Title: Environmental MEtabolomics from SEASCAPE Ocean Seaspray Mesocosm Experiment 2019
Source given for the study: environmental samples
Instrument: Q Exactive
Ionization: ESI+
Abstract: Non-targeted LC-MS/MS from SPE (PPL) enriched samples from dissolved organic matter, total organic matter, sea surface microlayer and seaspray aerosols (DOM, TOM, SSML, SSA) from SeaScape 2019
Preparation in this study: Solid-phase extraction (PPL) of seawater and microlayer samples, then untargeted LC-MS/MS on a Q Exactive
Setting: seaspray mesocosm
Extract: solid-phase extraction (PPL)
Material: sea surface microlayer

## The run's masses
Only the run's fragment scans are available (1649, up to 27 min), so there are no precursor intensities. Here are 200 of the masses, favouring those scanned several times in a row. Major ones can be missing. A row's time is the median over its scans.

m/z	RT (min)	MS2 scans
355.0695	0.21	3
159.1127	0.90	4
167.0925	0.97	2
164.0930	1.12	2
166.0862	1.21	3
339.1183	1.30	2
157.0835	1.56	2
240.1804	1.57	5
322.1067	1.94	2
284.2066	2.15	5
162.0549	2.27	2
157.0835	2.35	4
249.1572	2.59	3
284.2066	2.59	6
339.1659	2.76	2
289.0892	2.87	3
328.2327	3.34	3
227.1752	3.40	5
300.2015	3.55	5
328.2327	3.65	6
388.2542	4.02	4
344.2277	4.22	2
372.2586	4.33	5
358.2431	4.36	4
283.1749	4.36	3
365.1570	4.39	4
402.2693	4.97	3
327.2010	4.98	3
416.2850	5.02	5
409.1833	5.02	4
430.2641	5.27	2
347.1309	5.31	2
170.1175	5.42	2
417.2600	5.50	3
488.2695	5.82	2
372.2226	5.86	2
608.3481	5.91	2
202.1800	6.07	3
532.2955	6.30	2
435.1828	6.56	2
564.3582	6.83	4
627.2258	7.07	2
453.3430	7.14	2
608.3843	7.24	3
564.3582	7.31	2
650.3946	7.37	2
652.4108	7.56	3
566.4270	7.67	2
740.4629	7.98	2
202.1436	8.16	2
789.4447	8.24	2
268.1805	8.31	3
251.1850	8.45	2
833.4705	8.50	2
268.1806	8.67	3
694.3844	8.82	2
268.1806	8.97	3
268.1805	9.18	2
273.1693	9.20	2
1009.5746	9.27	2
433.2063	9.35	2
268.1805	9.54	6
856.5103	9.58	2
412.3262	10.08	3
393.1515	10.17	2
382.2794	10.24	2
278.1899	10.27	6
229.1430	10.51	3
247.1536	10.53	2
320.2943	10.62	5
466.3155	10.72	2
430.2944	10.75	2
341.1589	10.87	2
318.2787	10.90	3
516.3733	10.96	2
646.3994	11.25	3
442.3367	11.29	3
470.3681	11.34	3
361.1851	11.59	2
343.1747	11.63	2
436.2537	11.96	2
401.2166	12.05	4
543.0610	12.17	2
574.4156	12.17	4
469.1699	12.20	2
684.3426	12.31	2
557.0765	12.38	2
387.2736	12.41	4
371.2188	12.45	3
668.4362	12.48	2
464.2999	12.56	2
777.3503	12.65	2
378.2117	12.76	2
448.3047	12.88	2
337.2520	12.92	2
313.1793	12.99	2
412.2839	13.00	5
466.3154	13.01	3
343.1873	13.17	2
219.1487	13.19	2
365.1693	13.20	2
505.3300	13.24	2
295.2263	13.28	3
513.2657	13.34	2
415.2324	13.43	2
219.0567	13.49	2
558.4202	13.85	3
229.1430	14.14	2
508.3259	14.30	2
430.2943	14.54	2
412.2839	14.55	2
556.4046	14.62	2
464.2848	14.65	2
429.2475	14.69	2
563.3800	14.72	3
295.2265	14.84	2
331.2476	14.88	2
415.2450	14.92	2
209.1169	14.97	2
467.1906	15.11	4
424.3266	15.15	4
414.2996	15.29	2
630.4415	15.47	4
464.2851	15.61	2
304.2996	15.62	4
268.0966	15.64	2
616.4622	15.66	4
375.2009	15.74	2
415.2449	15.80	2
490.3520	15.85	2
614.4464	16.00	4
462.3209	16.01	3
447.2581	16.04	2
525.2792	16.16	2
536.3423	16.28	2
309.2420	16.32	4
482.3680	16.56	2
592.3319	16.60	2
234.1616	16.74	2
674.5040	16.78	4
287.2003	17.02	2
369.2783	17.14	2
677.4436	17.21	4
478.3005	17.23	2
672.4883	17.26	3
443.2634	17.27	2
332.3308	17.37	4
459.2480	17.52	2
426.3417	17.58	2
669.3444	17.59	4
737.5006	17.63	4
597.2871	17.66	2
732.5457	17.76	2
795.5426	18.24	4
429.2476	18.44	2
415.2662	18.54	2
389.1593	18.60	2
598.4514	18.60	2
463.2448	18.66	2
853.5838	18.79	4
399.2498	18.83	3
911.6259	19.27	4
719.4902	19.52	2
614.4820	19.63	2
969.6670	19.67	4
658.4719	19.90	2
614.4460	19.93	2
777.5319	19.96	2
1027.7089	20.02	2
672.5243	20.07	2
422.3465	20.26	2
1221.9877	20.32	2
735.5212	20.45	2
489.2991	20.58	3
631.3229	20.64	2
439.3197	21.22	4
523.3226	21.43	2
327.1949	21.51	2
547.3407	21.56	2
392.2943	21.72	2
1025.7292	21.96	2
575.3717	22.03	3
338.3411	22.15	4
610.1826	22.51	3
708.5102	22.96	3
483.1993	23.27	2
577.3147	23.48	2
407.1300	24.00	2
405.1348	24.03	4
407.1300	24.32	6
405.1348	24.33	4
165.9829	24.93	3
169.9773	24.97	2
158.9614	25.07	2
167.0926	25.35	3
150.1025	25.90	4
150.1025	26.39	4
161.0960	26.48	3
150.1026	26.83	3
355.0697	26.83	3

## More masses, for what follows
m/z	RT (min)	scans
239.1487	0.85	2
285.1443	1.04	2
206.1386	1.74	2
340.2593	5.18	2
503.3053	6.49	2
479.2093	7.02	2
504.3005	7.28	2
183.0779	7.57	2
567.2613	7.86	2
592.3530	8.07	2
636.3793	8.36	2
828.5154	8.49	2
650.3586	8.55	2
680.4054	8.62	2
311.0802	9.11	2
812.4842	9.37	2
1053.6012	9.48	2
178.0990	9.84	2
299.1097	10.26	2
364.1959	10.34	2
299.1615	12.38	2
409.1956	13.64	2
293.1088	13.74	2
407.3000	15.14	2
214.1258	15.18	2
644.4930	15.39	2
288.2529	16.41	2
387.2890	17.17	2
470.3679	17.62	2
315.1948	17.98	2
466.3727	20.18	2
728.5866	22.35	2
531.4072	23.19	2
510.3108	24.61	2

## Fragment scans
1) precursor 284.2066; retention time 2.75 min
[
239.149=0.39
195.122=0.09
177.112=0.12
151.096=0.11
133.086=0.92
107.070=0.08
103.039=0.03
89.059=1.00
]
Precursor loses C2H7N to 239.149. Fragment formulas: 239.149 C10H23O6+, 133.086 C6H13O3+, 89.059 C4H9O2+. [M+NH4]+ of C12H26O6; best candidate, uncertain: 3,6,9,12,15-Pentaoxaheptadecan-1-ol, CCOCCOCCOCCOCCOCCO. (p = 0.54).
Candidates for C12H26O6 [M+NH4]+, with the chance of each: 3,6,9,12,15-Pentaoxaheptadecan-1-ol, CCOCCOCCOCCOCCOCCO (54%) | something else (46%)

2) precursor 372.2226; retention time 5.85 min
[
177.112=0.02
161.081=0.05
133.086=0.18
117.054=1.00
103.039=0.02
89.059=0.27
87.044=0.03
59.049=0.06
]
[M+NH4]+ of C15H30O9, probably COC(=O)COCCOCCOCCOCCOCCOCCO. (p = 0.73).
Candidates for C15H30O9 [M+NH4]+, with the chance of each: COC(=O)COCCOCCOCCOCCOCCOCCO (73%) | O=C(O)CCOCCOCCOCCOCCOCCOCCO (5%) | something else (22%)

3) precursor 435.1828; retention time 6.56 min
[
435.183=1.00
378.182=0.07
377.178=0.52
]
[M+Na]+ of C17H32O11; best candidate, uncertain: COC(=O)COCCOCCOCCOCCOCCOCCOCC(=O)O. This scan alone may not settle the call. (p = 0.59).
Candidates for C17H32O11 [M+Na]+, with the chance of each: COC(=O)COCCOCCOCCOCCOCCOCCOCC(=O)O (59%) | something else (41%)

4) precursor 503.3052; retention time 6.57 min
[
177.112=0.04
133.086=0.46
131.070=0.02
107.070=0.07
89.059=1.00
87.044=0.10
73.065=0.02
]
Neutral formula C22H46O12 ([M+H]+); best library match undecaethylene glycol, SMILES O(CCO)CCOCCOCCOCCOCCOCCOCCOCCOCCOCCO.

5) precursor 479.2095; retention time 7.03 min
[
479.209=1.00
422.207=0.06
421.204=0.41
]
[M+Na]+ of C19H36O12; best candidate, uncertain: COC(=O)COCCOCCOCCOCCOCCOCCOCCOCC(=O)O. (p = 0.66).
Candidates for C19H36O12 [M+Na]+, with the chance of each: COC(=O)COCCOCCOCCOCCOCCOCCOCCOCC(=O)O (66%) | something else (34%)

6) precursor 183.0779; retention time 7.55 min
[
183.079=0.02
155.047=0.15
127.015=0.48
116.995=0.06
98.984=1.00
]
Best structure, with high confidence: Triethyl phosphate, CCOP(=O)(OCC)OCC (C6H15O4P, [M+H]+). (p = 0.98).
Candidates for C6H15O4P [M+H]+, with the chance of each: Triethyl phosphate, CCOP(=O)(OCC)OCC (98%) | something else (2%)

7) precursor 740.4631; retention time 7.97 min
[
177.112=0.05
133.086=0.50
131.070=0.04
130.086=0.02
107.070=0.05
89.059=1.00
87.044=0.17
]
[M+NH4]+ of C32H66O17, probably HO-PEG16-OH, OCCOCCOCCOCCOCCOCCOCCOCCOCCOCCOCCOCCOCCOCCOCCOCCO. (p = 0.84).
Candidates for C32H66O17 [M+NH4]+, with the chance of each: HO-PEG16-OH, OCCOCCOCCOCCOCCOCCOCCOCCOCCOCCOCCOCCOCCOCCOCCOCCO (84%) | something else (16%)

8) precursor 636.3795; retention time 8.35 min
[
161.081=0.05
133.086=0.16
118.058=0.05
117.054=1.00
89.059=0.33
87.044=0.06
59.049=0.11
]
Fragments: 133.086 C6H13O3+, 117.054 C5H9O3+, 89.059 C4H9O2+, 59.049 C3H7O+. [M+NH4]+ of C27H54O15, probably COC(=O)COCCOCCOCCOCCOCCOCCOCCOCCOCCOCCOCCOCCO. (p = 0.74). Class: Carboxylic acids and derivatives.
Candidates for C27H54O15 [M+NH4]+, with the chance of each: COC(=O)COCCOCCOCCOCCOCCOCCOCCOCCOCCOCCOCCOCCO (74%) | O=C(O)CCOCCOCCOCCOCCOCCOCCOCCOCCOCCOCCOCCOCCO (6%) | something else (20%)

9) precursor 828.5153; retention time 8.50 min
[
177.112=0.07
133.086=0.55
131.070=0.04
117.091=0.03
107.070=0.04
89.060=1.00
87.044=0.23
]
[M+NH4]+ of C36H74O19; best candidate, uncertain: OCCOCCOCCOCCOCCOCCOCCOCCOCCOCCOCCOCCOCCOCCOCCOCCOCCOCCO. (p = 0.69). Class: Organooxygen compounds.
Candidates for C36H74O19 [M+NH4]+, with the chance of each: OCCOCCOCCOCCOCCOCCOCCOCCOCCOCCOCCOCCOCCOCCOCCOCCOCCOCCO (69%) | something else (31%)

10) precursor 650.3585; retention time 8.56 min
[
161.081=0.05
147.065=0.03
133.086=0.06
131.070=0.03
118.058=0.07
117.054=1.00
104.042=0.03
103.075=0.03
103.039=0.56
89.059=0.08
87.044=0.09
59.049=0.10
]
Assigned product ions: 117.054 C5H9O3+, 103.039 C4H7O3+, 59.049 C3H7O+. [M+NH4]+ of C27H52O16, probably COC(=O)COCCOCCOCCOCCOCCOCCOCCOCCOCCOCCOCCOCC(=O)O. (p = 0.71).
Candidates for C27H52O16 [M+NH4]+, with the chance of each: COC(=O)COCCOCCOCCOCCOCCOCCOCCOCCOCCOCCOCCOCC(=O)O (71%) | something else (29%)

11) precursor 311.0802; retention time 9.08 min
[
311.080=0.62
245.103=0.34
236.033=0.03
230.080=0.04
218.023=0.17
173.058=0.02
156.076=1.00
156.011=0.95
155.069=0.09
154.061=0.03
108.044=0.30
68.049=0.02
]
Assigned product ions: 245.103 C12H13N4O2+, 156.076 C6H10N3O2+, 156.011 C6H6NO2S+. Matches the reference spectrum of Sulfadimethoxine. Formula C12H14N4O4S, ion [M+H]+, structure COc1cc(NS(=O)(=O)c2ccc(N)cc2)nc(OC)n1.

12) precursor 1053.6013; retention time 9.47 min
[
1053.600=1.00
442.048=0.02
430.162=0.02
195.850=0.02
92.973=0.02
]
[M+Na]+ of C46H94O24; best candidate, uncertain: OCCOCCOCCOCCOCCOCCOCCOCCOCCOCCOCCOCCOCCOCCOCCOCCOCCOCCOCCOCCOCCOCCOCCO. Another ion of the same compound would help confirm this. (p = 0.61)

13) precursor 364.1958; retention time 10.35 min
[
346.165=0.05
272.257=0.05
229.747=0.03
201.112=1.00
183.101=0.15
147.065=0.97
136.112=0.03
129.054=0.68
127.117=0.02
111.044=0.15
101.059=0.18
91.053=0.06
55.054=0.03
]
[M+NH4]+ of C16H26O8; best candidate, uncertain: 6-[4-(5-carboxypentanoyloxy)butoxy]-6-oxohexanoic acid, O=C(O)CCCCC(=O)OCCCCOC(=O)CCCCC(=O)O. (p = 0.62).
Candidates for C16H26O8 [M+NH4]+, with the chance of each: 6-[4-(5-carboxypentanoyloxy)butoxy]-6-oxohexanoic acid, O=C(O)CCCCC(=O)OCCCCOC(=O)CCCCC(=O)O (62%) | 6-[3-(5-carboxypentanoyloxy)butoxy]-6-oxohexanoic acid, CC(CCOC(=O)CCCCC(=O)O)OC(=O)CCCCC(=O)O (15%) | something else (23%)

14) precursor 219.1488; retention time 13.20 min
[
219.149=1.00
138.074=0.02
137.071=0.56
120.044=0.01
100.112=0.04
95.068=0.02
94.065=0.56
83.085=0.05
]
Fragments: 137.071 C7H9N2O+, 94.065 C6H8N+, 83.085 C6H11+. [M+H]+ of C13H18N2O, probably 1-cyclohexyl-3-phenylurea, O=C(Nc1ccccc1)NC1CCCCC1. (p = 0.76).
Candidates for C13H18N2O [M+H]+, with the chance of each: 1-cyclohexyl-3-phenylurea, O=C(Nc1ccccc1)NC1CCCCC1 (76%) | something else (24%)

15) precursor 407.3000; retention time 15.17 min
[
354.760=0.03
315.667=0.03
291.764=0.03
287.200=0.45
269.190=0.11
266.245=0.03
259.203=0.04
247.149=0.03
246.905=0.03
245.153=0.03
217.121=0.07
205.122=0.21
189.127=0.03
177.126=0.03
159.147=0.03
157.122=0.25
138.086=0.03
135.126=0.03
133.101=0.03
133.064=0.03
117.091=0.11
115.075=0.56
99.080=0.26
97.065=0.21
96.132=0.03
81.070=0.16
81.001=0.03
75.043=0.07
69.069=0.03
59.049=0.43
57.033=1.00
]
Peaks explained: 205.122 C13H17O2+, 157.122 C9H17O2+, 115.075 C6H11O2+, 99.080 C6H11O+, 59.049 C3H7O+, 57.033 C3H5O+. [M+H]+ of C21H42O7; a weak lead is C=CCOCC(C)OCC(C)OCC(C)OCC(C)OCC(C)OCC(C)O or something close to it. (p = 0.51).
Candidates for C21H42O7 [M+H]+, with the chance of each: C=CCOCC(C)OCC(C)OCC(C)OCC(C)OCC(C)OCC(C)O (35%) | something else (65%)

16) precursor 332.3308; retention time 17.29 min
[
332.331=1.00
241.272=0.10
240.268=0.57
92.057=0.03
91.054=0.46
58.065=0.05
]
[M]+ of C23H42N: Benzyl-dimethyl-tetradecylammonium, CCCCCCCCCCCCCC[N+](C)(C)Cc1ccccc1, or an isomer much like it. (p = 0.97) Class: Benzene and substituted derivatives.

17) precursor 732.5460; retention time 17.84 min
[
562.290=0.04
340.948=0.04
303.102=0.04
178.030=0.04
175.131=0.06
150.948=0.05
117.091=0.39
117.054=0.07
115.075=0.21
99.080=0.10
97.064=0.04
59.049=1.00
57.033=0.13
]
Best structure, with high confidence: PPG (12), CC(O)COC(C)COC(C)COC(C)COC(C)COC(C)COC(C)COC(C)COC(C)COC(C)COC(C)COC(C)CO (C36H74O13, [M+NH4]+). (p = 0.93). Class: Organooxygen compounds.
Candidates for C36H74O13 [M+NH4]+, with the chance of each: PPG (12), CC(O)COC(C)COC(C)COC(C)COC(C)COC(C)COC(C)COC(C)COC(C)COC(C)COC(C)COC(C)CO (93%) | something else (7%)

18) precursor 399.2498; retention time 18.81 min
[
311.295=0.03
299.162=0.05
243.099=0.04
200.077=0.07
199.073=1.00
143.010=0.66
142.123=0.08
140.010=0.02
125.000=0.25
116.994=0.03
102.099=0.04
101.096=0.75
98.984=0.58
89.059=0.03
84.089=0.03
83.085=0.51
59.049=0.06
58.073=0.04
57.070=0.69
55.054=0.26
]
Level 2: Tri(butoxyethyl)phosphate | C18H39O7P | [M+H]+ | CCCCOCCOP(=O)(OCCOCCCC)OCCOCCCC

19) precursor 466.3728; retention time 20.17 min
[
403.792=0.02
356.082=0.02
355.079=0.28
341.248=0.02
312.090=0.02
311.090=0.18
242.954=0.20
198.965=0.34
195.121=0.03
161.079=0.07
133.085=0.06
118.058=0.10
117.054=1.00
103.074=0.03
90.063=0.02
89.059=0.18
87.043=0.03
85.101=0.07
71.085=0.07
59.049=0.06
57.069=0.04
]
Fragments: 117.054 C5H9O3+, 71.085 C5H11+. Likely CCCCCCCCCCCCCOCCOCCOCCOCCOCC(=O)OC or a close isomer (C24H48O7, [M+NH4]+). (p = 0.74)

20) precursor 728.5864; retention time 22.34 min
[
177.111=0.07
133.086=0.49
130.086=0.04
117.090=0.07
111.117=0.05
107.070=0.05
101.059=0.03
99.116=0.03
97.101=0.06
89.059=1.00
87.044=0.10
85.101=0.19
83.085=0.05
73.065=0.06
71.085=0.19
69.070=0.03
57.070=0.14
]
[M+NH4]+ of C38H78O11; a weak lead is CCCCCCCCCCCCCCCCCCOCCOCCOCCOCCOCCOCCOCCOCCOCCOCCO or something close to it. (p = 0.68)

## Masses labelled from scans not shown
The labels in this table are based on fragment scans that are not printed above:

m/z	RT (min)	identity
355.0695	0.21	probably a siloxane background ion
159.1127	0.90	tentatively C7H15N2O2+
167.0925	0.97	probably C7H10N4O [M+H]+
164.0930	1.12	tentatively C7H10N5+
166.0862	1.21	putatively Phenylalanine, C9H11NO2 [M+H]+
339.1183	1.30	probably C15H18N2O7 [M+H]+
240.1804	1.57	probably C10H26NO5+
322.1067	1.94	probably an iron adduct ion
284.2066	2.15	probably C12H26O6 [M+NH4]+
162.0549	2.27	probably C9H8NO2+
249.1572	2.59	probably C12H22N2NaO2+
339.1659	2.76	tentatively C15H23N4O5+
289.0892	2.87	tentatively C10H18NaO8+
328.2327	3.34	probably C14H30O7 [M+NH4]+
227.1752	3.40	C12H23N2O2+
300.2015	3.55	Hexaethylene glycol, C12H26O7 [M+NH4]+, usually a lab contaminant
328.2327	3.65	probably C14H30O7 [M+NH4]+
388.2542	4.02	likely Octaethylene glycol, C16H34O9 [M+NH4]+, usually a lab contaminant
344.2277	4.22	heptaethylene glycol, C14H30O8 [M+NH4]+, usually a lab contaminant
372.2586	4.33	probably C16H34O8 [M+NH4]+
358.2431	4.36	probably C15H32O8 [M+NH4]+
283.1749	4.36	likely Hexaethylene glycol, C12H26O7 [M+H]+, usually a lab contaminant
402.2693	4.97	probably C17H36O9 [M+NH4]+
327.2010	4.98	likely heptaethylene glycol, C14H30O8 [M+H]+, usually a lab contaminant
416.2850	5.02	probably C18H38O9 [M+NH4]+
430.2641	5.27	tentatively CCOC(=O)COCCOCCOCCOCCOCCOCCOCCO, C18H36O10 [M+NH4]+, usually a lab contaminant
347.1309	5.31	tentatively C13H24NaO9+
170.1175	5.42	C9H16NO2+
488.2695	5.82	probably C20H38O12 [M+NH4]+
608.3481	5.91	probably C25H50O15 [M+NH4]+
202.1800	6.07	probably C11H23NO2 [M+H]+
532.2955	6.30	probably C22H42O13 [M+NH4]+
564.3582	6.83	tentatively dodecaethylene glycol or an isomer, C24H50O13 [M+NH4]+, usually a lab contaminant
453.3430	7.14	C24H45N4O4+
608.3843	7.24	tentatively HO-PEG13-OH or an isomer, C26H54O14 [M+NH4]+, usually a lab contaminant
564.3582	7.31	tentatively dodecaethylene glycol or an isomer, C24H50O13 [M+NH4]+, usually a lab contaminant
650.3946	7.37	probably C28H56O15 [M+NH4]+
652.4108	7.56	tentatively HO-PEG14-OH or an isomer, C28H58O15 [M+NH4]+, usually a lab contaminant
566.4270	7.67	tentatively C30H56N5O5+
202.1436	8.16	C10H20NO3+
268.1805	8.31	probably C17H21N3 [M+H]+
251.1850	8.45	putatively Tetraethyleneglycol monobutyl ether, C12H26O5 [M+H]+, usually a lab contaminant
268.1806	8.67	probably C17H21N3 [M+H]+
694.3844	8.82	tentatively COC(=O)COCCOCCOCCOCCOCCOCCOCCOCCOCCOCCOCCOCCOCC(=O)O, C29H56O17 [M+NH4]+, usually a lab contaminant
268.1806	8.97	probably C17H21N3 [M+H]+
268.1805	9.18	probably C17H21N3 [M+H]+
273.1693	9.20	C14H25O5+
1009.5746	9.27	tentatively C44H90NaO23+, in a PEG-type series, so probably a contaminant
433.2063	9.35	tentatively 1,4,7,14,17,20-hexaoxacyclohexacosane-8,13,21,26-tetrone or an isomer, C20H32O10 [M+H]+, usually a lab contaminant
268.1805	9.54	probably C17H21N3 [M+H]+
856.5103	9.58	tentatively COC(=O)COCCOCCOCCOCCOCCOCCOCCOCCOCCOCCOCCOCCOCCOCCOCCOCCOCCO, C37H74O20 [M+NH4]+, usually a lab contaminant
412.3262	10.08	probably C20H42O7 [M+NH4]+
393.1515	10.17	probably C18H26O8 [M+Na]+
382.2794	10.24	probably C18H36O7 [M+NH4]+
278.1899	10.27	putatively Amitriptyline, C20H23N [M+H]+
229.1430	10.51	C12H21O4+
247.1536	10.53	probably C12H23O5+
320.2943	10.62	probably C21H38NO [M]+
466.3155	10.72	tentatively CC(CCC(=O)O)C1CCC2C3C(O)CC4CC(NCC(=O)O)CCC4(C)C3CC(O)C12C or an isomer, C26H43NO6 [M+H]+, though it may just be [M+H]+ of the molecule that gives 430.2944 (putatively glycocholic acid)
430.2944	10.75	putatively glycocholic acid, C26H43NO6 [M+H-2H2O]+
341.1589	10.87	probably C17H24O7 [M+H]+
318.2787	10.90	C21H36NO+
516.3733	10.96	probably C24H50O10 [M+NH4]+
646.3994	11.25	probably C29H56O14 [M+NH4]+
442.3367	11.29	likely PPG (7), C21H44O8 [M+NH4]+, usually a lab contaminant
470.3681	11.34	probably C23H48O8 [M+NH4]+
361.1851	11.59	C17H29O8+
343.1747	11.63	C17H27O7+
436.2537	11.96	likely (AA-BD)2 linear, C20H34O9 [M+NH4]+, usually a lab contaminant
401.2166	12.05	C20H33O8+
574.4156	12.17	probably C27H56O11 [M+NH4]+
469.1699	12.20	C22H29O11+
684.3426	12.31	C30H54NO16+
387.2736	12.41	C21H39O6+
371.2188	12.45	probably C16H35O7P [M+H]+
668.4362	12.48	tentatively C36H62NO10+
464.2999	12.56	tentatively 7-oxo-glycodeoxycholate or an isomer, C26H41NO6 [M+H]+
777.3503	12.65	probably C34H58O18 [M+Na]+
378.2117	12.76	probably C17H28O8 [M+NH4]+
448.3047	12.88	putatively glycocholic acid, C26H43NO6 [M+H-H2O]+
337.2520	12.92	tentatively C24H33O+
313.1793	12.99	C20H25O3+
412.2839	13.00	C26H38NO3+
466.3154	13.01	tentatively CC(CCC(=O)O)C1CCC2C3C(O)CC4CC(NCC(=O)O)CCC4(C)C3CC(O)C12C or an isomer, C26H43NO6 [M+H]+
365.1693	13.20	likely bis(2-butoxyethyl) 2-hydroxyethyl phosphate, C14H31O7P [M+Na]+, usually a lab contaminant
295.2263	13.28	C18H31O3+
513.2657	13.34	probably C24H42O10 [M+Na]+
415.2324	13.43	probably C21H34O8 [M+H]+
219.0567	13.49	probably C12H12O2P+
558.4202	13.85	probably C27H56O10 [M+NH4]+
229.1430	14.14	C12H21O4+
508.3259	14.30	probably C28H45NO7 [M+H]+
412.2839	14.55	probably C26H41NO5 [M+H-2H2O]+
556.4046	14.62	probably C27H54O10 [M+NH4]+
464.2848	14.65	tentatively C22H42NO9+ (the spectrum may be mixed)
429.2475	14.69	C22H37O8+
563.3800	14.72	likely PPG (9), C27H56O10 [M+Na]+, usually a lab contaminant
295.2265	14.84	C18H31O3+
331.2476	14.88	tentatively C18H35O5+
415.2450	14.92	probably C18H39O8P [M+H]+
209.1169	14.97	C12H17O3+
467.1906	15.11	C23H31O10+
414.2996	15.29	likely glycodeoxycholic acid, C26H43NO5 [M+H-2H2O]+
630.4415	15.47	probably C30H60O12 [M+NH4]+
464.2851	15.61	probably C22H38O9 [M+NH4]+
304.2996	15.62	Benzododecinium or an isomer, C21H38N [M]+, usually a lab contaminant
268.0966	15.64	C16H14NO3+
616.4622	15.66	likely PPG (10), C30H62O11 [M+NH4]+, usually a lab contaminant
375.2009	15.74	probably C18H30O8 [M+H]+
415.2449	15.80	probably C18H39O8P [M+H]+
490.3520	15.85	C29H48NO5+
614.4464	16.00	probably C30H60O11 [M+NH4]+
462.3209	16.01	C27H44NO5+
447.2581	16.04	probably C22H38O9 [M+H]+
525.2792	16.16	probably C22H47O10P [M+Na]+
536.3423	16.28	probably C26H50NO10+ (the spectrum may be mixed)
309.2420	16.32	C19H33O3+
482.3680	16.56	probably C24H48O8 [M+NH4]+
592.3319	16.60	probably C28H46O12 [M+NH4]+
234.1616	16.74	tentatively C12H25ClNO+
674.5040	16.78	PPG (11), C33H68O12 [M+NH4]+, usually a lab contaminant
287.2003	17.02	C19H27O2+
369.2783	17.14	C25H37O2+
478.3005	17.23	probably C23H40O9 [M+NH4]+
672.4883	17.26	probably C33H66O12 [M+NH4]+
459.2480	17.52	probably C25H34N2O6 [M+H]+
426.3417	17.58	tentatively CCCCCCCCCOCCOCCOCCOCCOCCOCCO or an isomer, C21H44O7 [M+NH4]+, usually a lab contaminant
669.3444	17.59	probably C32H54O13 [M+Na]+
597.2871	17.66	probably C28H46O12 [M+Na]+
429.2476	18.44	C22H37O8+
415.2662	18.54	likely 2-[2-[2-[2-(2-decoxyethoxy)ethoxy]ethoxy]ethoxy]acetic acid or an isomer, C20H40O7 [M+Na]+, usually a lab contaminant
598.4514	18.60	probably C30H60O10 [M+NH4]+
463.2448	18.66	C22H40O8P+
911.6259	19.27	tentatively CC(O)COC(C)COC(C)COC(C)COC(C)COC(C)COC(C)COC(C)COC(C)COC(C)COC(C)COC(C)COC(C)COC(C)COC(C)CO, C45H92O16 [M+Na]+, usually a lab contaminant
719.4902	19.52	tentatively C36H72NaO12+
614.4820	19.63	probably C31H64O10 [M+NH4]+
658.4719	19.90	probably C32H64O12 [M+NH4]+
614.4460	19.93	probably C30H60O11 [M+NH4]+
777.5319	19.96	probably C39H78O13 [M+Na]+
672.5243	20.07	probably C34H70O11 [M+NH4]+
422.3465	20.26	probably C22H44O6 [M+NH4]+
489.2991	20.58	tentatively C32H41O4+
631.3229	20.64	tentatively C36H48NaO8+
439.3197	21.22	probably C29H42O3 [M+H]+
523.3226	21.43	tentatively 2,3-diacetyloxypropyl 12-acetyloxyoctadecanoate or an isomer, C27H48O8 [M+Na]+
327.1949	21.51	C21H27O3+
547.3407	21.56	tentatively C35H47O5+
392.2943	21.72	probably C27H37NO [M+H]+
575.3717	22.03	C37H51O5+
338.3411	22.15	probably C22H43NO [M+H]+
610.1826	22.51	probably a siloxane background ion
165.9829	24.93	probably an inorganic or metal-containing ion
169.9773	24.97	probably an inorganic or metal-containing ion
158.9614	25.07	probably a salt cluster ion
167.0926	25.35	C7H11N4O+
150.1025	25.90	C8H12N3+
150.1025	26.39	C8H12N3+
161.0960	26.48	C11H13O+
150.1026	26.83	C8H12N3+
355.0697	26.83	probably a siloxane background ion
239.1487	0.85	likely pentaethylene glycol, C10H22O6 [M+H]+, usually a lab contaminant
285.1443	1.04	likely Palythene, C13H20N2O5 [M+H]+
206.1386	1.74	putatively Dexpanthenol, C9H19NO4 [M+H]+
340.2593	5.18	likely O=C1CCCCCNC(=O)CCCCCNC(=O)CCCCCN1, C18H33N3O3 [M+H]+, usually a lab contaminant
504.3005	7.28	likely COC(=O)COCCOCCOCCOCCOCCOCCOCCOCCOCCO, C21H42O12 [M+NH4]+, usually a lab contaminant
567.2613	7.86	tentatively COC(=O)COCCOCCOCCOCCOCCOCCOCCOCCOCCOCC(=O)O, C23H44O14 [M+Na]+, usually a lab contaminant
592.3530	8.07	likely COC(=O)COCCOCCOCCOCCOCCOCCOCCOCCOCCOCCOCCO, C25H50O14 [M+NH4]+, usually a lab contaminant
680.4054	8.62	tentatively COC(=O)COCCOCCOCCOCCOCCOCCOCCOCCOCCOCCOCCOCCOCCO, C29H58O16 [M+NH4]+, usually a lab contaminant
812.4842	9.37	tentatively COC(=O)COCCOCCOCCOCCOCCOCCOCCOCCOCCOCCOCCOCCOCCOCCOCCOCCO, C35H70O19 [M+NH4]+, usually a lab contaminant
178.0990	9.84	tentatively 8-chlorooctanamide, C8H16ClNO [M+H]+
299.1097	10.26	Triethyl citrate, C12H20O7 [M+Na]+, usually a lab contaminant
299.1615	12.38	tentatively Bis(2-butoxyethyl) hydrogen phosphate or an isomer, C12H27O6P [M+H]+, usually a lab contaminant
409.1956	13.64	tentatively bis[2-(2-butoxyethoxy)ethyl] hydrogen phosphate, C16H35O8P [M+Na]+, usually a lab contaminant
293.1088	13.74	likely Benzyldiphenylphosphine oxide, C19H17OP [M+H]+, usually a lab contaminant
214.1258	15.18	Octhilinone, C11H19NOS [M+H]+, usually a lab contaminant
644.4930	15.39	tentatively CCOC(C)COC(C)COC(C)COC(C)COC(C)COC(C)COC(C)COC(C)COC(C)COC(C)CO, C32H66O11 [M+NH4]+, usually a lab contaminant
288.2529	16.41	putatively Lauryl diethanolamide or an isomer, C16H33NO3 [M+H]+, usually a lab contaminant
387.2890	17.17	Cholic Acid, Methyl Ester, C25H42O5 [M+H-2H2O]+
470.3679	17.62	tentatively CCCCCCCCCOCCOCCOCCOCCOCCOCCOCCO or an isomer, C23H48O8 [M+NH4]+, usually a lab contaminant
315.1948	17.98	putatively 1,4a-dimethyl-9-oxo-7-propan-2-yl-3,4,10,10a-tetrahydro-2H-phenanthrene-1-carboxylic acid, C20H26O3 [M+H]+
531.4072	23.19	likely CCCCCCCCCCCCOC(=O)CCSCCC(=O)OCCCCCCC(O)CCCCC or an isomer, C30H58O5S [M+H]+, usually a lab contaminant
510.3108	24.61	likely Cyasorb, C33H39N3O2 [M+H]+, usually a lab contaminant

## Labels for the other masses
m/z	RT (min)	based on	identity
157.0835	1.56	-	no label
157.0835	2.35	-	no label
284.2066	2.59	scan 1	tentatively 3,6,9,12,15-Pentaoxaheptadecan-1-ol, C12H26O6 [M+NH4]+, usually a lab contaminant
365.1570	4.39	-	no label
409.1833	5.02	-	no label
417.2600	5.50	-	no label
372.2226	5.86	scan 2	likely COC(=O)COCCOCCOCCOCCOCCOCCO, C15H30O9 [M+NH4]+, usually a lab contaminant
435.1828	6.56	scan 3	tentatively COC(=O)COCCOCCOCCOCCOCCOCCOCC(=O)O, C17H32O11 [M+Na]+, usually a lab contaminant
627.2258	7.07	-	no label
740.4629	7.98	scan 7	likely HO-PEG16-OH, C32H66O17 [M+NH4]+, usually a lab contaminant
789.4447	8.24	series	likely a PEG-type polymer or detergent, one of a series with steps of C2H4O
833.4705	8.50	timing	probably [M+Na]+ of the molecule that gives 828.5154 (C36H74O19), usually a lab contaminant
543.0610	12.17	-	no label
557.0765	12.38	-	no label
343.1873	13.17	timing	probably [M+H]+ of the molecule that gives 365.1693 (likely bis(2-butoxyethyl) 2-hydroxyethyl phosphate), usually a lab contaminant
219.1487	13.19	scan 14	likely 1-cyclohexyl-3-phenylurea, C13H18N2O [M+H]+
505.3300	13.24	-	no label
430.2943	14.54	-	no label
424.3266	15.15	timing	probably [M+NH4]+ of the molecule that gives 407.3000 (tentatively C=CCOCC(C)OCC(C)OCC(C)OCC(C)OCC(C)OCC(C)O or an isomer), usually a lab contaminant
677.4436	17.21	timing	probably [M+Na]+ of the molecule that gives 672.4883 (C33H66O12)
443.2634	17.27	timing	probably [M+H-H2O]+ of the molecule that gives 478.3005 (C23H40O9)
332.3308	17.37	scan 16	Benzyl-dimethyl-tetradecylammonium or an isomer, C23H42N [M]+, usually a lab contaminant
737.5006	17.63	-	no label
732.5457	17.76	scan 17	PPG (12), C36H74O13 [M+NH4]+, usually a lab contaminant
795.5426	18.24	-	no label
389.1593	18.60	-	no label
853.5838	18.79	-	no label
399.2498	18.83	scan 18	putatively Tri(butoxyethyl)phosphate, C18H39O7P [M+H]+, usually a lab contaminant
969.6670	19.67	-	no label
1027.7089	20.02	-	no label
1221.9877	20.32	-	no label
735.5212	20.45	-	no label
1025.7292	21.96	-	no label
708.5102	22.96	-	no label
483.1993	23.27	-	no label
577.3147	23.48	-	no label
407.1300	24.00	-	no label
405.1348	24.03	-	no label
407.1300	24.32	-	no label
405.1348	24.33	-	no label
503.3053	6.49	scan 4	putatively undecaethylene glycol, C22H46O12 [M+H]+, usually a lab contaminant
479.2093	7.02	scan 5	tentatively COC(=O)COCCOCCOCCOCCOCCOCCOCCOCC(=O)O, C19H36O12 [M+Na]+, usually a lab contaminant
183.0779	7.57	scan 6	Triethyl phosphate, C6H15O4P [M+H]+, usually a lab contaminant
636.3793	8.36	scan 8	likely COC(=O)COCCOCCOCCOCCOCCOCCOCCOCCOCCOCCOCCOCCO, C27H54O15 [M+NH4]+, usually a lab contaminant
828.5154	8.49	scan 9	tentatively OCCOCCOCCOCCOCCOCCOCCOCCOCCOCCOCCOCCOCCOCCOCCOCCOCCOCCO, C36H74O19 [M+NH4]+, usually a lab contaminant
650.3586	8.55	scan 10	likely COC(=O)COCCOCCOCCOCCOCCOCCOCCOCCOCCOCCOCCOCC(=O)O, C27H52O16 [M+NH4]+, usually a lab contaminant
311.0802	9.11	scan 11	putatively Sulfadimethoxine, C12H14N4O4S [M+H]+, often an added standard
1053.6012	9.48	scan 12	tentatively OCCOCCOCCOCCOCCOCCOCCOCCOCCOCCOCCOCCOCCOCCOCCOCCOCCOCCOCCOCCOCCOCCOCCO, C46H94O24 [M+Na]+, usually a lab contaminant
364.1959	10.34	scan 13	tentatively 6-[4-(5-carboxypentanoyloxy)butoxy]-6-oxohexanoic acid, C16H26O8 [M+NH4]+, usually a lab contaminant
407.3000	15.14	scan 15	tentatively C=CCOCC(C)OCC(C)OCC(C)OCC(C)OCC(C)OCC(C)O or an isomer, C21H42O7 [M+H]+, usually a lab contaminant
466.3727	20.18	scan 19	likely CCCCCCCCCCCCCOCCOCCOCCOCCOCC(=O)OC or an isomer, C24H48O7 [M+NH4]+, usually a lab contaminant
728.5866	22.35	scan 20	tentatively CCCCCCCCCCCCCCCCCCOCCOCCOCCOCCOCCOCCOCCOCCOCCOCCO or an isomer, C38H78O11 [M+NH4]+, usually a lab contaminant

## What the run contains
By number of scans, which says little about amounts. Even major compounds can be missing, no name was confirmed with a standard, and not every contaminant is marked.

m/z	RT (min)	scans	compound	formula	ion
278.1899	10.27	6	putatively Amitriptyline	C20H23N	[M+H]+
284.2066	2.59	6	tentatively 3,6,9,12,15-Pentaoxaheptadecan-1-ol, usually a lab contaminant	C12H26O6	[M+NH4]+
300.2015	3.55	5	Hexaethylene glycol, usually a lab contaminant	C12H26O7	[M+NH4]+
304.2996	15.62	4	Benzododecinium or an isomer, usually a lab contaminant	C21H38N	[M]+
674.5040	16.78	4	PPG (11), usually a lab contaminant	C33H68O12	[M+NH4]+
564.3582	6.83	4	tentatively dodecaethylene glycol or an isomer, usually a lab contaminant	C24H50O13	[M+NH4]+
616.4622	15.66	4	likely PPG (10), usually a lab contaminant	C30H62O11	[M+NH4]+
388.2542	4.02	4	likely Octaethylene glycol, usually a lab contaminant	C16H34O9	[M+NH4]+
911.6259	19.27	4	tentatively CC(O)COC(C)COC(C)COC(C)COC(C)COC(C)COC(C)COC(C)COC(C)COC(C)COC(C)COC(C)COC(C)COC(C)COC(C)CO, usually a lab contaminant	C45H92O16	[M+Na]+
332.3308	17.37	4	Benzyl-dimethyl-tetradecylammonium or an isomer, usually a lab contaminant	C23H42N	[M]+
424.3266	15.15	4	tentatively C=CCOCC(C)OCC(C)OCC(C)OCC(C)OCC(C)OCC(C)O or an isomer, usually a lab contaminant	C21H42O7	probably [M+NH4]+
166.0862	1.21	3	putatively Phenylalanine	C9H11NO2	[M+H]+
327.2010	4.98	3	likely heptaethylene glycol, usually a lab contaminant	C14H30O8	[M+H]+
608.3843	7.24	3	tentatively HO-PEG13-OH or an isomer, usually a lab contaminant	C26H54O14	[M+NH4]+
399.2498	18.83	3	putatively Tri(butoxyethyl)phosphate, usually a lab contaminant	C18H39O7P	[M+H]+
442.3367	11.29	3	likely PPG (7), usually a lab contaminant	C21H44O8	[M+NH4]+
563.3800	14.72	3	likely PPG (9), usually a lab contaminant	C27H56O10	[M+Na]+
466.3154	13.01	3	tentatively CC(CCC(=O)O)C1CCC2C3C(O)CC4CC(NCC(=O)O)CCC4(C)C3CC(O)C12C or an isomer	C26H43NO6	[M+H]+
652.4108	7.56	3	tentatively HO-PEG14-OH or an isomer, usually a lab contaminant	C28H58O15	[M+NH4]+
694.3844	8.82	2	tentatively COC(=O)COCCOCCOCCOCCOCCOCCOCCOCCOCCOCCOCCOCCOCC(=O)O, usually a lab contaminant	C29H56O17	[M+NH4]+
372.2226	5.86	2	likely COC(=O)COCCOCCOCCOCCOCCOCCO, usually a lab contaminant	C15H30O9	[M+NH4]+
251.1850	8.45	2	putatively Tetraethyleneglycol monobutyl ether, usually a lab contaminant	C12H26O5	[M+H]+
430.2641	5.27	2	tentatively CCOC(=O)COCCOCCOCCOCCOCCOCCOCCO, usually a lab contaminant	C18H36O10	[M+NH4]+
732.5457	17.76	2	PPG (12), usually a lab contaminant	C36H74O13	[M+NH4]+
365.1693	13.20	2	likely bis(2-butoxyethyl) 2-hydroxyethyl phosphate, usually a lab contaminant	C14H31O7P	[M+Na]+
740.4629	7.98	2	likely HO-PEG16-OH, usually a lab contaminant	C32H66O17	[M+NH4]+
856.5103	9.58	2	tentatively COC(=O)COCCOCCOCCOCCOCCOCCOCCOCCOCCOCCOCCOCCOCCOCCOCCOCCOCCO, usually a lab contaminant	C37H74O20	[M+NH4]+
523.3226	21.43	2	tentatively 2,3-diacetyloxypropyl 12-acetyloxyoctadecanoate or an isomer	C27H48O8	[M+Na]+
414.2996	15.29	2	likely glycodeoxycholic acid	C26H43NO5	[M+H-2H2O]+
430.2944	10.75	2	putatively glycocholic acid	C26H43NO6	[M+H-2H2O]+
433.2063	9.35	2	tentatively 1,4,7,14,17,20-hexaoxacyclohexacosane-8,13,21,26-tetrone or an isomer, usually a lab contaminant	C20H32O10	[M+H]+
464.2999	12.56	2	tentatively 7-oxo-glycodeoxycholate or an isomer	C26H41NO6	[M+H]+
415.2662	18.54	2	likely 2-[2-[2-[2-(2-decoxyethoxy)ethoxy]ethoxy]ethoxy]acetic acid or an isomer, usually a lab contaminant	C20H40O7	[M+Na]+
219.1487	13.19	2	likely 1-cyclohexyl-3-phenylurea	C13H18N2O	[M+H]+
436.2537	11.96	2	likely (AA-BD)2 linear, usually a lab contaminant	C20H34O9	[M+NH4]+
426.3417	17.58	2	tentatively CCCCCCCCCOCCOCCOCCOCCOCCOCCO or an isomer, usually a lab contaminant	C21H44O7	[M+NH4]+
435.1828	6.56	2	tentatively COC(=O)COCCOCCOCCOCCOCCOCCOCC(=O)O, usually a lab contaminant	C17H32O11	[M+Na]+
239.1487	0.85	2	likely pentaethylene glycol, usually a lab contaminant	C10H22O6	[M+H]+
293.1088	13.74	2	likely Benzyldiphenylphosphine oxide, usually a lab contaminant	C19H17OP	[M+H]+
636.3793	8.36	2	likely COC(=O)COCCOCCOCCOCCOCCOCCOCCOCCOCCOCCOCCOCCO, usually a lab contaminant	C27H54O15	[M+NH4]+
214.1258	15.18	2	Octhilinone, usually a lab contaminant	C11H19NOS	[M+H]+
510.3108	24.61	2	likely Cyasorb, usually a lab contaminant	C33H39N3O2	[M+H]+
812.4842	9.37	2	tentatively COC(=O)COCCOCCOCCOCCOCCOCCOCCOCCOCCOCCOCCOCCOCCOCCOCCOCCO, usually a lab contaminant	C35H70O19	[M+NH4]+
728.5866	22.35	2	tentatively CCCCCCCCCCCCCCCCCCOCCOCCOCCOCCOCCOCCOCCOCCOCCOCCO or an isomer, usually a lab contaminant	C38H78O11	[M+NH4]+
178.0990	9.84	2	tentatively 8-chlorooctanamide	C8H16ClNO	[M+H]+
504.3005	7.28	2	likely COC(=O)COCCOCCOCCOCCOCCOCCOCCOCCOCCO, usually a lab contaminant	C21H42O12	[M+NH4]+
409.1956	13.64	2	tentatively bis[2-(2-butoxyethoxy)ethyl] hydrogen phosphate, usually a lab contaminant	C16H35O8P	[M+Na]+
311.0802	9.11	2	putatively Sulfadimethoxine, often an added standard	C12H14N4O4S	[M+H]+
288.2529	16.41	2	putatively Lauryl diethanolamide or an isomer, usually a lab contaminant	C16H33NO3	[M+H]+
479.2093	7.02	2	tentatively COC(=O)COCCOCCOCCOCCOCCOCCOCCOCC(=O)O, usually a lab contaminant	C19H36O12	[M+Na]+
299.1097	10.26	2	Triethyl citrate, usually a lab contaminant	C12H20O7	[M+Na]+
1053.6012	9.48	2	tentatively OCCOCCOCCOCCOCCOCCOCCOCCOCCOCCOCCOCCOCCOCCOCCOCCOCCOCCOCCOCCOCCOCCOCCO, usually a lab contaminant	C46H94O24	[M+Na]+
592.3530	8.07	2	likely COC(=O)COCCOCCOCCOCCOCCOCCOCCOCCOCCOCCOCCO, usually a lab contaminant	C25H50O14	[M+NH4]+
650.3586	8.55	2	likely COC(=O)COCCOCCOCCOCCOCCOCCOCCOCCOCCOCCOCCOCC(=O)O, usually a lab contaminant	C27H52O16	[M+NH4]+
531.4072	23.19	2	likely CCCCCCCCCCCCOC(=O)CCSCCC(=O)OCCCCCCC(O)CCCCC or an isomer, usually a lab contaminant	C30H58O5S	[M+H]+
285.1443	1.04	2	likely Palythene	C13H20N2O5	[M+H]+
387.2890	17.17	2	Cholic Acid, Methyl Ester	C25H42O5	[M+H-2H2O]+
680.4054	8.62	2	tentatively COC(=O)COCCOCCOCCOCCOCCOCCOCCOCCOCCOCCOCCOCCOCCO, usually a lab contaminant	C29H58O16	[M+NH4]+
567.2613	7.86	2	tentatively COC(=O)COCCOCCOCCOCCOCCOCCOCCOCCOCCOCC(=O)O, usually a lab contaminant	C23H44O14	[M+Na]+
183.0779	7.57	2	Triethyl phosphate, usually a lab contaminant	C6H15O4P	[M+H]+
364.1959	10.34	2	tentatively 6-[4-(5-carboxypentanoyloxy)butoxy]-6-oxohexanoic acid, usually a lab contaminant	C16H26O8	[M+NH4]+
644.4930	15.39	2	tentatively CCOC(C)COC(C)COC(C)COC(C)COC(C)COC(C)COC(C)COC(C)COC(C)COC(C)CO, usually a lab contaminant	C32H66O11	[M+NH4]+
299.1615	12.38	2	tentatively Bis(2-butoxyethyl) hydrogen phosphate or an isomer, usually a lab contaminant	C12H27O6P	[M+H]+
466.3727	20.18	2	likely CCCCCCCCCCCCCOCCOCCOCCOCCOCC(=O)OC or an isomer, usually a lab contaminant	C24H48O7	[M+NH4]+
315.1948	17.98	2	putatively 1,4a-dimethyl-9-oxo-7-propan-2-yl-3,4,10,10a-tetrahydro-2H-phenanthrene-1-carboxylic acid	C20H26O3	[M+H]+
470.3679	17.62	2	tentatively CCCCCCCCCOCCOCCOCCOCCOCCOCCOCCO or an isomer, usually a lab contaminant	C23H48O8	[M+NH4]+
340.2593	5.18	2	likely O=C1CCCCCNC(=O)CCCCCNC(=O)CCCCCN1, usually a lab contaminant	C18H33N3O3	[M+H]+
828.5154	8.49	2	tentatively OCCOCCOCCOCCOCCOCCOCCOCCOCCOCCOCCOCCOCCOCCOCCOCCOCCOCCO, usually a lab contaminant	C36H74O19	[M+NH4]+
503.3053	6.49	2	putatively undecaethylene glycol, usually a lab contaminant	C22H46O12	[M+H]+
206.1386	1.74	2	putatively Dexpanthenol	C9H19NO4	[M+H]+